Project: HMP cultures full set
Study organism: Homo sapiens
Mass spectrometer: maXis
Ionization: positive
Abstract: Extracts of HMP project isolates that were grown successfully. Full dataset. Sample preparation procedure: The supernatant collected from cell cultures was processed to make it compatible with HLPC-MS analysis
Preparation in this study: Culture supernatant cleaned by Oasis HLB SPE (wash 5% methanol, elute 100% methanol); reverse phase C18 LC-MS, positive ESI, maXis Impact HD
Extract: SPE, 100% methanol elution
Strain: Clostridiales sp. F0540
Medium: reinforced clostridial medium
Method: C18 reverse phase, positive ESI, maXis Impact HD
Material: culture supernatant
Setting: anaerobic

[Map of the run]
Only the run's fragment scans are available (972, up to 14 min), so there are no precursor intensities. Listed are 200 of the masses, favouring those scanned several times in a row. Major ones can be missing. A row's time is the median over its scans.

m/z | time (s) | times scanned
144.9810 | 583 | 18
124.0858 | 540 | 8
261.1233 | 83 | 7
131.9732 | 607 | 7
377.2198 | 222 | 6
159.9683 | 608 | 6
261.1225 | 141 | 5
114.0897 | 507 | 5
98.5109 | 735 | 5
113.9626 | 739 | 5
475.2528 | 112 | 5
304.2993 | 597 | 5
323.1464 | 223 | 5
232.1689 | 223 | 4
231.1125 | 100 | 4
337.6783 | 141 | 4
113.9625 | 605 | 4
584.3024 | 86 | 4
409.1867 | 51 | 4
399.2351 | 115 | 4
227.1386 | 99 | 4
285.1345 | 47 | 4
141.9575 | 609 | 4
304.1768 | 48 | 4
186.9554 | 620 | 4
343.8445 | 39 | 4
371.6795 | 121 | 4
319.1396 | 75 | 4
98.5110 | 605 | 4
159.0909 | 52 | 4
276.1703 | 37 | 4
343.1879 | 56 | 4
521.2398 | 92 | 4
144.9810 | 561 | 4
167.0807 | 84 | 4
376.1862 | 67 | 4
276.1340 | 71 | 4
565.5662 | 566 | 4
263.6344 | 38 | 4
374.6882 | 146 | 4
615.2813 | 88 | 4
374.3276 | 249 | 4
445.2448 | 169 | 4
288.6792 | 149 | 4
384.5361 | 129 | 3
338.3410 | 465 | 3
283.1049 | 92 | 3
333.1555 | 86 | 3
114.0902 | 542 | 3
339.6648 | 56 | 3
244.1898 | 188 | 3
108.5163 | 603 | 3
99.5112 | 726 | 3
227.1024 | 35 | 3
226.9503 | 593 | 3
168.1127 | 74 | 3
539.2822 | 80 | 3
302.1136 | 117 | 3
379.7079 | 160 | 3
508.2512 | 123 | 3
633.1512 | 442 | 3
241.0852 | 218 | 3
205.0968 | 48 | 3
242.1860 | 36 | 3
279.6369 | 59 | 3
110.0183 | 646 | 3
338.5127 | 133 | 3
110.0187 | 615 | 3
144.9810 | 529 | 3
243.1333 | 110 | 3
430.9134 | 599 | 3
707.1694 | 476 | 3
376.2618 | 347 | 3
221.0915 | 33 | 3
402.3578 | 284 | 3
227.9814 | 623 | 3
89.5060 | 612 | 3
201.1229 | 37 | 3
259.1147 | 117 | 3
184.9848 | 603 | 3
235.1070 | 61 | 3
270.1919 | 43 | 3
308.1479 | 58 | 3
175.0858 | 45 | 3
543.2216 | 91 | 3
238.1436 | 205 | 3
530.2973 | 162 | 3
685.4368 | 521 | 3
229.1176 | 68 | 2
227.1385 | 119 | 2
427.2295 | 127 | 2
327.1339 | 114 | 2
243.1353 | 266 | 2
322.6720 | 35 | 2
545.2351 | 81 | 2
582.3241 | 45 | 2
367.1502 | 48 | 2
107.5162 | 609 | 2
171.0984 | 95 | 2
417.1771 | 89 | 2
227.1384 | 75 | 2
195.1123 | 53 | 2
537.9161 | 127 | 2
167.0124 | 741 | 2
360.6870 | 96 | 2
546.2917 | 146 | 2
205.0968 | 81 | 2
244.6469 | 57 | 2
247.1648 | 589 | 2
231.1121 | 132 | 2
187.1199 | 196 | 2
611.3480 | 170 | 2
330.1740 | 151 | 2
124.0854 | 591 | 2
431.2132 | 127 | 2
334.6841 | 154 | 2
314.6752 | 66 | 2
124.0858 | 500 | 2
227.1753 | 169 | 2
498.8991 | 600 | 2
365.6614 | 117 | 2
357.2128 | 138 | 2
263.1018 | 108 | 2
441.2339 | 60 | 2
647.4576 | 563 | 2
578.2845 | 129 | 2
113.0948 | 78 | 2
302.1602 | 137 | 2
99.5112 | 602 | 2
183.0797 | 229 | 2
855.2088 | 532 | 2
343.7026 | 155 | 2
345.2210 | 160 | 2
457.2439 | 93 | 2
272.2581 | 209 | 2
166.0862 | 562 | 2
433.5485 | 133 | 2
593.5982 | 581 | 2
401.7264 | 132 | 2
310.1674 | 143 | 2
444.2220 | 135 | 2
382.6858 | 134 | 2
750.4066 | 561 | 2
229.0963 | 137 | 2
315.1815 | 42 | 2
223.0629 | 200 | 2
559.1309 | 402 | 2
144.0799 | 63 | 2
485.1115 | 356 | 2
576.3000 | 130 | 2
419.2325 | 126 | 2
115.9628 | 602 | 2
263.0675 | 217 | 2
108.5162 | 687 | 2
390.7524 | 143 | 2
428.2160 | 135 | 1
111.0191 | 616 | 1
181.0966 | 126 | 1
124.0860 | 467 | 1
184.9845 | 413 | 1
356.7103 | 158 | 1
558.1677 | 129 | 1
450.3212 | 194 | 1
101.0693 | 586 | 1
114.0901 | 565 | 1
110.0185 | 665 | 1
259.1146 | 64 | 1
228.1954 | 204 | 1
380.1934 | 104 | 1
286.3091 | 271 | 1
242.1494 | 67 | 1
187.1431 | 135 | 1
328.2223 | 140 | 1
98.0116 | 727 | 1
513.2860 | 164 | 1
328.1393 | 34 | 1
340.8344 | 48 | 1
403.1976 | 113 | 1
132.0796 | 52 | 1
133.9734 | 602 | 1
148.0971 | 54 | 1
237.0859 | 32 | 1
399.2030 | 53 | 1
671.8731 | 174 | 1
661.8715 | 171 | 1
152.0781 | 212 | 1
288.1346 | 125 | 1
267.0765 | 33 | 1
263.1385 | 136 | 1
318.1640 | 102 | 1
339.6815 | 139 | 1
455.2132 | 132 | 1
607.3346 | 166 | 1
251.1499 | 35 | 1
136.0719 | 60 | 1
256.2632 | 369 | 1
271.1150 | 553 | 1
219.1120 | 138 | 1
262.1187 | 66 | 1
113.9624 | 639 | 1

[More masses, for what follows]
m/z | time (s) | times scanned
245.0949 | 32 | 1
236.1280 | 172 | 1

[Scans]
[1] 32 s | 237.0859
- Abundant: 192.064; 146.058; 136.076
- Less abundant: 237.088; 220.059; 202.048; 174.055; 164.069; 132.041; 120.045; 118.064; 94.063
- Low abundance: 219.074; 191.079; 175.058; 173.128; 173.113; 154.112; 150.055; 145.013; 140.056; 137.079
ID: [M+H]+ of C11H12N2O4. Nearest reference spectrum Formylkynurenine, NC(CC(=O)c1ccccc1NC=O)C(=O)O; the fit is partial, so an isomer is as likely.
Assigned peaks: 237.088 = C11H13N2O4+ (precursor) | 220.059 = C11H10NO4+ | 202.048 = C11H8NO3+ | 192.064 = C10H10NO3+ | 174.055 = C10H8NO2+ | 150.055 = C8H8NO2+ | 146.058 = C9H8NO+ | 136.076 = C8H10NO+ | 120.045 = C7H6NO+ | 118.064 = C8H8N+

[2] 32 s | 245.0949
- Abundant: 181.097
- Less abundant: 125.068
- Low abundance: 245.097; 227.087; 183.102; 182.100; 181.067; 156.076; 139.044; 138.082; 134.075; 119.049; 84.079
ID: Tentatively Cyclo(L-Pro-OMet), C[S+]([O-])CCC1NC(=O)C2CCCN2C1=O or a related isomer (C10H16N2O3S, [M+H]+).
Assigned peaks: 245.097 = C10H17N2O3S+ (precursor) | 181.097 = C9H13N2O2+

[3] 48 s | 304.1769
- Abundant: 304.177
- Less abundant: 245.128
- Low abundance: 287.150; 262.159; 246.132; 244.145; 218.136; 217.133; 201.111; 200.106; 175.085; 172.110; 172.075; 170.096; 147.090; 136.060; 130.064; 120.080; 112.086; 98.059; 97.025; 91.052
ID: Likely N=C(N)NCCCC1NC(=O)C(Cc2ccccc2)NC1=O or a close isomer (C15H21N5O2, [M+H]+).
Assigned peaks: 304.177 = C15H22N5O2+ (precursor) | 287.150 = C15H19N4O2+ | 245.128 = C14H17N2O2+ | 217.133 = C13H17N2O+ | 200.106 = C13H14NO+ | 175.085 = C10H11N2O+ | 172.110 = C12H14N+ | 136.060 = C5H6N5+ | 130.064 = C9H8N+ | 120.080 = C8H10N+ | 98.059 = C5H8NO+

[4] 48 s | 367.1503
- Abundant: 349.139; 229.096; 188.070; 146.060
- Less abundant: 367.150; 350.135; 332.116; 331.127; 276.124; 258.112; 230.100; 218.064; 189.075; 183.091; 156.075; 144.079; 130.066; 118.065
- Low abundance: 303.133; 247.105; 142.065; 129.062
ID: Likely 1-beta-D-Glucopyranosyl-L-tryptophan, NC(Cc1cn(C2OC(CO)C(O)C(O)C2O)c2ccccc12)C(=O)O or a close isomer (C17H22N2O7, [M+H]+).
Possible structures for C17H22N2O7 [M+H]+ (probability): 1-beta-D-Glucopyranosyl-L-tryptophan, NC(Cc1cn(C2OC(CO)C(O)C(O)C2O)c2ccccc12)C(=O)O 18% | Tryptophan 2-C-mannoside, NC(Cc1c(C2OC(CO)C(O)C(O)C2O)[nH]c2ccccc12)C(=O)O 11% | not listed 71%
Assigned peaks: 367.150 = C17H23N2O7+ (precursor) | 349.139 = C17H21N2O6+ | 331.127 = C17H19N2O5+ | 303.133 = C16H19N2O4+ | 276.124 = C15H18NO4+ | 258.112 = C15H16NO3+ | 229.096 = C13H13N2O2+ | 218.064 = C8H12NO6+ | 188.070 = C11H10NO2+ | 183.091 = C12H11N2+ | 146.060 = C9H8NO+ | 144.079 = C10H10N+ | 142.065 = C10H8N+ | 130.066 = C9H8N+ | 118.065 = C8H8N+

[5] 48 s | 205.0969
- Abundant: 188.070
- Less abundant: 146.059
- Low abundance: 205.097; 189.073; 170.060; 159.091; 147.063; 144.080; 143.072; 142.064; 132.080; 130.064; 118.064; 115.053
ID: Putatively Tryptophan (C11H12N2O2, [M+H]+): NC(Cc1c[nH]c2ccccc12)C(=O)O The spectrum does not separate it from O=C(O)CNCc1c[nH]c2ccccc12.
Assigned peaks: 205.097 = C11H13N2O2+ (precursor) | 188.070 = C11H10NO2+ | 170.060 = C11H8NO+ | 159.091 = C10H11N2+ | 146.059 = C9H8NO+ | 144.080 = C10H10N+ | 142.064 = C10H8N+ | 132.080 = C9H10N+ | 130.064 = C9H8N+ | 118.064 = C8H8N+ | 115.053 = C9H7+

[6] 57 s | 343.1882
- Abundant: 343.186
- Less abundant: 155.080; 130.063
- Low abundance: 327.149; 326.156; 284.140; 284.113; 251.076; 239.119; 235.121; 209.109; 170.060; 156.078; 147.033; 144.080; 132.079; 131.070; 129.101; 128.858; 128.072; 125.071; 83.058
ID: Ion C17H23N6O2+, likely [M+H]+ of C17H22N6O2; structure open. This scan alone may not settle the call.
Possible structures for C17H22N6O2 [M+H]+ (probability): NC(N)=NCCCC1NC(=O)C(Cc2c[nH]c3ccccc23)NC1=O 45% | not listed 55%
Assigned peaks: 343.186 = C17H23N6O2+ (precursor) | 284.140 = C16H18N3O2+ | 284.113 = C14H14N5O2+ | 239.119 = C15H15N2O+ | 170.060 = C11H8NO+ | 155.080 = C5H9N5O+• | 144.080 = C10H10N+ | 132.079 = C9H10N+ | 129.101 = C6H13N2O+ | 125.071 = C6H9N2O+

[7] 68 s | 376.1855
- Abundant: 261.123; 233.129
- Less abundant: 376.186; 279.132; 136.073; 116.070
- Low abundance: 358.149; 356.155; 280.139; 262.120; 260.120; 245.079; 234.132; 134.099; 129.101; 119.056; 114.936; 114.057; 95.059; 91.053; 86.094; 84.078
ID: Likely Pro-Tyr-Pro, O=C(NC(Cc1ccc(O)cc1)C(=O)N1CCCC1C(=O)O)C1CCCN1 or a close isomer (C19H25N3O5, [M+H]+).
Assigned peaks: 376.186 = C19H26N3O5+ (precursor) | 279.132 = C14H19N2O4+ | 262.120 = C18H16NO+ | 261.123 = C14H17N2O3+ | 233.129 = C13H17N2O2+ | 116.070 = C5H10NO2+

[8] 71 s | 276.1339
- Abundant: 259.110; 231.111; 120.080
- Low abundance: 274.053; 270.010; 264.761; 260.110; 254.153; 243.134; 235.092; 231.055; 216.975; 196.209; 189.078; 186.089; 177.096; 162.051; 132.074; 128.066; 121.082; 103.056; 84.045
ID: Ion C14H18N3O3+, likely [M+H]+ of C14H17N3O3; structure open. This scan alone may not settle the call.
Assigned peaks: 231.111 = C13H15N2O2+ | 120.080 = C8H10N+ | 84.045 = C4H6NO+

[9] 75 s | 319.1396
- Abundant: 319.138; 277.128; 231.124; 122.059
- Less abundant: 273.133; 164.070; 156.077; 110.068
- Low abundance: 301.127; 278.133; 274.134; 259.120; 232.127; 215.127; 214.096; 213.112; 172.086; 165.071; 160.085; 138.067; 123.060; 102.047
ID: Ion C15H19N4O4+, likely [M+H]+ of C15H18N4O4; structure open.
Possible structures for C15H18N4O4 [M+H]+ (probability): CC(=O)c1cccn1CCC(=O)NC(Cc1cnc[nH]1)C(=O)O (in silico) 17% | not listed 83%
Assigned peaks: 319.138 = C15H19N4O4+ (precursor) | 301.127 = C15H17N4O3+ | 277.128 = C13H17N4O3+ | 273.133 = C14H17N4O2+ | 231.124 = C12H15N4O+ | 214.096 = C12H12N3O+ | 164.070 = C9H10NO2+ | 156.077 = C6H10N3O2+ | 122.059 = C7H8NO+

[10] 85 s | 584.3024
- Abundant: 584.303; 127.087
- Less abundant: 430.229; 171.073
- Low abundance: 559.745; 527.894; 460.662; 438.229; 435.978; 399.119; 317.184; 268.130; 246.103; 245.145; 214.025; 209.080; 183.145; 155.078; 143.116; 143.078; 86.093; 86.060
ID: Ion C25H42N7O9+, likely [M+H]+ of C25H41N7O9; structure open. This scan alone may not settle the call.
Assigned peaks: 438.229 = C15H32N7O8+ | 317.184 = C18H25N2O3+ | 127.087 = C6H11N2O+ | 86.060 = C4H8NO+

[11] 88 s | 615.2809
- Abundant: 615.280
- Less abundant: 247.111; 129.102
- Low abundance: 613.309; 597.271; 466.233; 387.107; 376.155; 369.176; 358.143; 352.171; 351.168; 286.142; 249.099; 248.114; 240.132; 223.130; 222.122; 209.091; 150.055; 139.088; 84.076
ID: Ion C26H43N6O9S+, likely [M+H]+ of C26H42N6O9S; structure open.
Possible structures for C26H42N6O9S [M+H]+ (probability): CSCCC(NC(=O)C1CCCN1C(=O)C(CCC(=O)O)NC(=O)C(CCCCN)NC(=O)C1CCC(=O)N1)C(=O)O (in silico) 23% | not listed 77%
Assigned peaks: 615.280 = C26H43N6O9S+ (precursor) | 597.271 = C26H41N6O8S+ | 150.055 = C8H8NO2+ | 129.102 = C6H13N2O+

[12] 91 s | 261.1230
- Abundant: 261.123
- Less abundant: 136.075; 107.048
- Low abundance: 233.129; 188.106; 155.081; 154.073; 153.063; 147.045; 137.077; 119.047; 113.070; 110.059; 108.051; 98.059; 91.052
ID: [M+H]+ of C14H16N2O3. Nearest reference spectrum cyclo(tyrosyl-prolyl), O=C1C(Cc2ccc(O)cc2)N=C(O)C2CCCN12; the fit is partial, so an isomer is as likely.
Assigned peaks: 261.123 = C14H17N2O3+ (precursor) | 233.129 = C13H17N2O2+ | 188.106 = C12H14NO+ | 155.081 = C7H11N2O2+ | 154.073 = C7H10N2O2+• | 136.075 = C8H10NO+ | 113.070 = C5H9N2O+ | 110.059 = C6H8NO+ | 107.048 = C7H7O+ | 98.059 = C5H8NO+

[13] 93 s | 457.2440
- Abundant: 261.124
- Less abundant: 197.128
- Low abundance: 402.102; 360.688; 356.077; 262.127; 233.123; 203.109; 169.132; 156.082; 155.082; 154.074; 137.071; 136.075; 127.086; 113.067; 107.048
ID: Tentatively Mabetailiamide, CC(C)C1NC(=O)C2CCCN2C(=O)C(Cc2ccc(O)cc2)NC(=O)C2CCCN2C1=O or a related isomer (C24H32N4O5, [M+H]+).
Assigned peaks: 261.124 = C14H17N2O3+ | 197.128 = C10H17N2O2+ | 169.132 = C9H17N2O+ | 136.075 = C8H10NO+

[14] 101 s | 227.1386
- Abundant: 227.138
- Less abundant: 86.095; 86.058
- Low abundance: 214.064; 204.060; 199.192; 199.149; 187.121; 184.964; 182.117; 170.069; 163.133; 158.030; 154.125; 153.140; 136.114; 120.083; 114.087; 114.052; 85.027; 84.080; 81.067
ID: Ion C11H19N2O3+, likely [M+H]+ of C11H18N2O3; structure open.

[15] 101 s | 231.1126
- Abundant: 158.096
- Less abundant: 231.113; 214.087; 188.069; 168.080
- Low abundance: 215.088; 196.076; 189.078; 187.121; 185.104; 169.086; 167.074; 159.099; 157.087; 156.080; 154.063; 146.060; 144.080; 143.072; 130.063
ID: [M+H]+ of Tetrahydroharman-3-carboxylic acid (C13H14N2O2); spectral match. CC1NC(C(=O)O)Cc2c1[nH]c1ccccc21.
Assigned peaks: 231.113 = C13H15N2O2+ (precursor) | 214.087 = C13H12NO2+ | 196.076 = C13H10NO+ | 188.069 = C11H10NO2+ | 168.080 = C12H10N+ | 158.096 = C11H12N+ | 146.060 = C9H8NO+ | 144.080 = C10H10N+ | 143.072 = C10H9N+•

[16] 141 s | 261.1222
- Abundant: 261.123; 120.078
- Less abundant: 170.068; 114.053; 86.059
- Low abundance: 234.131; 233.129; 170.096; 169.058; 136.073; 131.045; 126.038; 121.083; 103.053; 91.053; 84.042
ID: Formula C14H16N2O3, ion [M+H]+. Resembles cyclo(Phe-4-Hyp) (C1C(O)CN2C(=O)C(Cc3ccccc3)NC(=O)C12) but not peak for peak; possibly an isomer.
Assigned peaks: 261.123 = C14H17N2O3+ (precursor) | 233.129 = C13H17N2O2+ | 170.068 = C7H10N2O3+• | 131.045 = C4H7N2O3+ | 103.053 = C8H7+

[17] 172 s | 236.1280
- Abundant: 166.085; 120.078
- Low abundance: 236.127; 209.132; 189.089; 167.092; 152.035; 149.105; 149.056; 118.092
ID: Likely Phe-C4:0, CCCC(=O)NC(Cc1ccccc1)C(=O)O or a close isomer (C13H17NO3, [M+H]+). This scan alone may not settle the call.
Possible structures for C13H17NO3 [M+H]+ (probability): Phe-C4:0, CCCC(=O)NC(Cc1ccccc1)C(=O)O 48% | 2-(2-methylpropanoylamino)-3-phenylpropanoic acid, CC(C)C(=O)NC(Cc1ccccc1)C(=O)O 16% | not listed 36%
Assigned peaks: 236.127 = C13H18NO3+ (precursor) | 167.092 = C9H13NO2+• | 166.085 = C9H12NO2+

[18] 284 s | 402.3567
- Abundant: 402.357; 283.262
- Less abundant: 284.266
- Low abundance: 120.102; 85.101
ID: Likely 2-hexadecanoyloxyethyl-bis(2-hydroxyethyl)-methylazanium, CCCCCCCCCCCCCCCC(=O)OCC[N+](C)(CCO)CCO or a close isomer (C23H48NO4, [M]+).
Assigned peaks: 402.357 = C23H48NO4+ (precursor) | 283.262 = C18H35O2+

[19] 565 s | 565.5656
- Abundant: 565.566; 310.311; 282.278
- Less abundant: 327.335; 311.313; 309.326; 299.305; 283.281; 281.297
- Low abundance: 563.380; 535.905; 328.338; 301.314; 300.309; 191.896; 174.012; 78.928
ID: Likely N-[2-(hexadecanoylamino)ethyl]octadecanamide, CCCCCCCCCCCCCCCCCC(=O)NCCNC(=O)CCCCCCCCCCCCCCC or a close isomer (C36H72N2O2, [M+H]+).
Assigned peaks: 565.566 = C36H73N2O2+ (precursor) | 327.335 = C20H43N2O+ | 310.311 = C20H40NO+ | 309.326 = C20H41N2+ | 299.305 = C18H39N2O+ | 282.278 = C18H36NO+

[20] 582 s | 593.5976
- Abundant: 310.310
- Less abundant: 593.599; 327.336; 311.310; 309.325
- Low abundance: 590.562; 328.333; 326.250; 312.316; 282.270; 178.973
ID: Likely CCCCCCCCCCCCCCCCCC(=O)NCCNC(=O)CCCCCCCCCCCCCCCCC or a close isomer (C38H76N2O2, [M+H]+). Likely class: Fatty Acyls.
Assigned peaks: 593.599 = C38H77N2O2+ (precursor) | 327.336 = C20H43N2O+ | 310.310 = C20H40NO+ | 309.325 = C20H41N2+

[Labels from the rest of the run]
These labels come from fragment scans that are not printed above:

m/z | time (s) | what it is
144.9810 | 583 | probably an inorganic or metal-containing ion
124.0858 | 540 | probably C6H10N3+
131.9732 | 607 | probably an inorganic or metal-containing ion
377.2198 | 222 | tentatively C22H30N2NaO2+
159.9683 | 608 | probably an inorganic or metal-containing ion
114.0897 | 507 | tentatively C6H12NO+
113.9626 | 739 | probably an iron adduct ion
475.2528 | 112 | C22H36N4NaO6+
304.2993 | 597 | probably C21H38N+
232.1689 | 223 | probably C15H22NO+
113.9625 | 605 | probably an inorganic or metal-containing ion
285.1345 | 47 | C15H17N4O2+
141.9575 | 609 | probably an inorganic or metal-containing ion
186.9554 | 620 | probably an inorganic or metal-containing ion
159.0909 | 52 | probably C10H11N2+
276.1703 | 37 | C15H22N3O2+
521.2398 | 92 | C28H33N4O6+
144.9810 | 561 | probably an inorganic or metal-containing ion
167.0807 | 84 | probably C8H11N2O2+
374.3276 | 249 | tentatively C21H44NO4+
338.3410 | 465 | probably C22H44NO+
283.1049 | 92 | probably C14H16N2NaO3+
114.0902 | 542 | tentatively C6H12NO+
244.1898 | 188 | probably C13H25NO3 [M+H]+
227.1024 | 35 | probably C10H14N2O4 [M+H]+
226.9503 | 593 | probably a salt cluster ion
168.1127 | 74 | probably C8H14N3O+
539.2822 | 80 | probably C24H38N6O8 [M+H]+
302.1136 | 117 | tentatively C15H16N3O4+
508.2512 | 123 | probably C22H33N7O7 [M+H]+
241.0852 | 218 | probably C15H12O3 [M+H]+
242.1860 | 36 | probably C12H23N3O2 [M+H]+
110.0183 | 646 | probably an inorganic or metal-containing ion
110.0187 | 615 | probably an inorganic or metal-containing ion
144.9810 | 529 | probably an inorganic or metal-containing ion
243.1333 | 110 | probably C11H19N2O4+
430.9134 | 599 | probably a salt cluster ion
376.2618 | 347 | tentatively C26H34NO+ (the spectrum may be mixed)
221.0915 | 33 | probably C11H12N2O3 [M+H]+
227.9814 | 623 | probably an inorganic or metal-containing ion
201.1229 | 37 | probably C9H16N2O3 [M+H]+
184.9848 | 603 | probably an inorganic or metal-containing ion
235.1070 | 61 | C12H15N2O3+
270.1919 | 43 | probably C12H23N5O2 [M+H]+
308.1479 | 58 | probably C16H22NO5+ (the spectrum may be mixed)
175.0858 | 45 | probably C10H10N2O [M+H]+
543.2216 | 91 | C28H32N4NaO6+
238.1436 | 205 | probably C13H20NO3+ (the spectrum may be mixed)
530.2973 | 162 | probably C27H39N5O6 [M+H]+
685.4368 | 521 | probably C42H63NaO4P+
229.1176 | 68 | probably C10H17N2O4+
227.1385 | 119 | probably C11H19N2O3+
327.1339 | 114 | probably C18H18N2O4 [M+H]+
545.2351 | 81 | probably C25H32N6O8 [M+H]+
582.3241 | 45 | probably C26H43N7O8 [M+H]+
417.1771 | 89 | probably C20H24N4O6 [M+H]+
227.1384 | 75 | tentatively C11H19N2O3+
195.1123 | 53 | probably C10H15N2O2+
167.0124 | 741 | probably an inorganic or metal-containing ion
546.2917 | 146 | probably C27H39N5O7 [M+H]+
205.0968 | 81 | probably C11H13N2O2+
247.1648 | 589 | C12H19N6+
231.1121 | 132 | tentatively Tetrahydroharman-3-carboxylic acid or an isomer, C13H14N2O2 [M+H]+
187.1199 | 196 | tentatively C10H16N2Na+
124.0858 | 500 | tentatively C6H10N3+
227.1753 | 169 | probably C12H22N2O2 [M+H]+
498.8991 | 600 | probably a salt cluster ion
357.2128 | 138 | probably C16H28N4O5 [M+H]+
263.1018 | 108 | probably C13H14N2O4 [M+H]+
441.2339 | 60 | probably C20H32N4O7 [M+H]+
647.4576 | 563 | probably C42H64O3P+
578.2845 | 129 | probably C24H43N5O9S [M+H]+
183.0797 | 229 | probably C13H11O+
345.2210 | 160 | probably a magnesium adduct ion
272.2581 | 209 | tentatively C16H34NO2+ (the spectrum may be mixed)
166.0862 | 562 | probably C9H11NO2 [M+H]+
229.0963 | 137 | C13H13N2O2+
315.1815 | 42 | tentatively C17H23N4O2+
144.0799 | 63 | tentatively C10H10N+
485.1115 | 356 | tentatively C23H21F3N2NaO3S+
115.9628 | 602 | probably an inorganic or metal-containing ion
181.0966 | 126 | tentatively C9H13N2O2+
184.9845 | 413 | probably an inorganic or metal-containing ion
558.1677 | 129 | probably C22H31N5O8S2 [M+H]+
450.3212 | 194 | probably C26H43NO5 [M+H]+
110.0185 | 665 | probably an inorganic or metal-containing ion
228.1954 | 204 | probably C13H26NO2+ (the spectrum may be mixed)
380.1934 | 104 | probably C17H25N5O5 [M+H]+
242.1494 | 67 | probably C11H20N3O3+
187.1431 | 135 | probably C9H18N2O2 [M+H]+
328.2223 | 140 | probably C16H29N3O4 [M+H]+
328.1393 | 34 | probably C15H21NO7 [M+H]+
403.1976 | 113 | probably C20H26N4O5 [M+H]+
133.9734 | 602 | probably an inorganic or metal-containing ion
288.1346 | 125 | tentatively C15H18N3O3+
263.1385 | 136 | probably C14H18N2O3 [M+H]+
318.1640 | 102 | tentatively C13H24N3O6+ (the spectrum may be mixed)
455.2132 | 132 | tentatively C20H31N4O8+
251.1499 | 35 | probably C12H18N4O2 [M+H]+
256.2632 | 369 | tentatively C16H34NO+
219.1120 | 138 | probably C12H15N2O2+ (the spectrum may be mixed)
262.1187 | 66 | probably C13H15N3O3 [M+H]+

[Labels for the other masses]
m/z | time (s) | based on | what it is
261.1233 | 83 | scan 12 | tentatively cyclo(tyrosyl-prolyl) or an isomer, C14H16N2O3 [M+H]+
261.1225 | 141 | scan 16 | tentatively cyclo(Phe-4-Hyp) or an isomer, C14H16N2O3 [M+H]+
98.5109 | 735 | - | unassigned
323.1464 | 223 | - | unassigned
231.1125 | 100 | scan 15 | putatively Tetrahydroharman-3-carboxylic acid, C13H14N2O2 [M+H]+
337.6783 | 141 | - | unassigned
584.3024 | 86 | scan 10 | probably C25H41N7O9 [M+H]+
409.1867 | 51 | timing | probably [2M+H]+ of the molecule that gives 205.0968 (putatively Tryptophan or an isomer)
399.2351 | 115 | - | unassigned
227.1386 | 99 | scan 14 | probably C11H18N2O3 [M+H]+
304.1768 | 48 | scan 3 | likely N=C(N)NCCCC1NC(=O)C(Cc2ccccc2)NC1=O or an isomer, C15H21N5O2 [M+H]+
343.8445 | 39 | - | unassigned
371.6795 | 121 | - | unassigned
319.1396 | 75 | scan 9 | probably C15H18N4O4 [M+H]+
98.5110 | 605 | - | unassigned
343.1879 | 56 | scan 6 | probably C17H22N6O2 [M+H]+
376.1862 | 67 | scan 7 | likely Pro-Tyr-Pro or an isomer, C19H25N3O5 [M+H]+
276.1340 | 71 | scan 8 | probably C14H17N3O3 [M+H]+
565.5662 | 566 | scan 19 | likely N-[2-(hexadecanoylamino)ethyl]octadecanamide or an isomer, C36H72N2O2 [M+H]+, usually a lab contaminant
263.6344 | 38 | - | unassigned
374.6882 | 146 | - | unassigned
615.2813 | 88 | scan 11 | probably C26H42N6O9S [M+H]+
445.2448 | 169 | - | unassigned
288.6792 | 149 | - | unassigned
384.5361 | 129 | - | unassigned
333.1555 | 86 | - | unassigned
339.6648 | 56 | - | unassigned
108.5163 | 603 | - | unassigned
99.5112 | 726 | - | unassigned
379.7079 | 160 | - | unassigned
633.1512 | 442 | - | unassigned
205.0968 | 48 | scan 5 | putatively Tryptophan or an isomer, C11H12N2O2 [M+H]+
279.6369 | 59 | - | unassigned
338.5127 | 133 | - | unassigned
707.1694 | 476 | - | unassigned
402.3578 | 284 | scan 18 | likely 2-hexadecanoyloxyethyl-bis(2-hydroxyethyl)-methylazanium or an isomer, C23H48NO4 [M]+, usually a lab contaminant
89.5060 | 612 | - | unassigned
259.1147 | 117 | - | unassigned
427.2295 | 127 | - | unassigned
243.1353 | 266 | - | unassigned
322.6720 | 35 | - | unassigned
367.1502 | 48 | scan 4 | likely 1-beta-D-Glucopyranosyl-L-tryptophan or an isomer, C17H22N2O7 [M+H]+
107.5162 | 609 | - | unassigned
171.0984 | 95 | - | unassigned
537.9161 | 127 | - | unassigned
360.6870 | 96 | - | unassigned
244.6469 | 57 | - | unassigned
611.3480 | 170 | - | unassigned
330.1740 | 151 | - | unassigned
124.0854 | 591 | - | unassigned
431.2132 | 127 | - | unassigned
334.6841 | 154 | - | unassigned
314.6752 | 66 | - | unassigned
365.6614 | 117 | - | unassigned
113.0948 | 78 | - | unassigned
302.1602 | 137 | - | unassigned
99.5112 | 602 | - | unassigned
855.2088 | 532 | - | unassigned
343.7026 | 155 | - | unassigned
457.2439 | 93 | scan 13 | tentatively Mabetailiamide or an isomer, C24H32N4O5 [M+H]+
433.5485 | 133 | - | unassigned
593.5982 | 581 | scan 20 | likely CCCCCCCCCCCCCCCCCC(=O)NCCNC(=O)CCCCCCCCCCCCCCCCC or an isomer, C38H76N2O2 [M+H]+, usually a lab contaminant
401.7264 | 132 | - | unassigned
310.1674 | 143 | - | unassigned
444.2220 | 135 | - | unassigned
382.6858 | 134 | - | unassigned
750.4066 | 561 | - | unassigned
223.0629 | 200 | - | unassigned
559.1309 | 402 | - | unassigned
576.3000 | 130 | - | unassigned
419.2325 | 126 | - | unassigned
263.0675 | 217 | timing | probably [M+Na]+ of the molecule that gives 241.0852 (C15H12O3)
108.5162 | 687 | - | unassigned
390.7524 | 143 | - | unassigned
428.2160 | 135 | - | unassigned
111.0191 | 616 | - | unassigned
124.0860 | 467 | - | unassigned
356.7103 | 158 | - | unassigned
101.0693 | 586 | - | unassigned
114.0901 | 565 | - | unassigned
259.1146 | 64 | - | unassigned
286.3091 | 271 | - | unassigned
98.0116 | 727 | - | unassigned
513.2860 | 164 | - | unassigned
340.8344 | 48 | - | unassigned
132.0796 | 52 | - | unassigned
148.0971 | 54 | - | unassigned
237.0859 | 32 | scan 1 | tentatively Formylkynurenine or an isomer, C11H12N2O4 [M+H]+
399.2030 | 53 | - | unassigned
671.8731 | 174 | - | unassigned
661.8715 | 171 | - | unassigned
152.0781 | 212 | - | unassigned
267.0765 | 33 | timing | probably [M+Na]+ of the molecule that gives 245.0949 (tentatively Cyclo(L-Pro-OMet) or an isomer)
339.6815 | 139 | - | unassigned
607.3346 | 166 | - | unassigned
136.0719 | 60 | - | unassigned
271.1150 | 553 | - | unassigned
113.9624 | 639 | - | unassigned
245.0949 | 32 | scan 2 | tentatively Cyclo(L-Pro-OMet) or an isomer, C10H16N2O3S [M+H]+
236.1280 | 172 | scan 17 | likely Phe-C4:0 or an isomer, C13H17NO3 [M+H]+

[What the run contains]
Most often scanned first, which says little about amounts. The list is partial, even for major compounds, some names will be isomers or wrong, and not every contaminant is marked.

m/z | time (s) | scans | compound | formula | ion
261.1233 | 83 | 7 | tentatively cyclo(tyrosyl-prolyl) or an isomer | C14H16N2O3 | [M+H]+
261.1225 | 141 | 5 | tentatively cyclo(Phe-4-Hyp) or an isomer | C14H16N2O3 | [M+H]+
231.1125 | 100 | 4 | putatively Tetrahydroharman-3-carboxylic acid | C13H14N2O2 | [M+H]+
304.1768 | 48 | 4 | likely N=C(N)NCCCC1NC(=O)C(Cc2ccccc2)NC1=O or an isomer | C15H21N5O2 | [M+H]+
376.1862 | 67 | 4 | likely Pro-Tyr-Pro or an isomer | C19H25N3O5 | [M+H]+
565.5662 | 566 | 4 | likely N-[2-(hexadecanoylamino)ethyl]octadecanamide or an isomer, usually a lab contaminant | C36H72N2O2 | [M+H]+
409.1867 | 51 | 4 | putatively Tryptophan or an isomer | C11H12N2O2 | probably [2M+H]+
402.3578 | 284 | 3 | likely 2-hexadecanoyloxyethyl-bis(2-hydroxyethyl)-methylazanium or an isomer, usually a lab contaminant | C23H48NO4 | [M]+
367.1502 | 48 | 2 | likely 1-beta-D-Glucopyranosyl-L-tryptophan or an isomer | C17H22N2O7 | [M+H]+
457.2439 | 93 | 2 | tentatively Mabetailiamide or an isomer | C24H32N4O5 | [M+H]+
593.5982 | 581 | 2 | likely CCCCCCCCCCCCCCCCCC(=O)NCCNC(=O)CCCCCCCCCCCCCCCCC or an isomer, usually a lab contaminant | C38H76N2O2 | [M+H]+
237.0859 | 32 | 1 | tentatively Formylkynurenine or an isomer | C11H12N2O4 | [M+H]+
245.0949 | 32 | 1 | tentatively Cyclo(L-Pro-OMet) or an isomer | C10H16N2O3S | [M+H]+
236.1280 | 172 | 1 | likely Phe-C4:0 or an isomer | C13H17NO3 | [M+H]+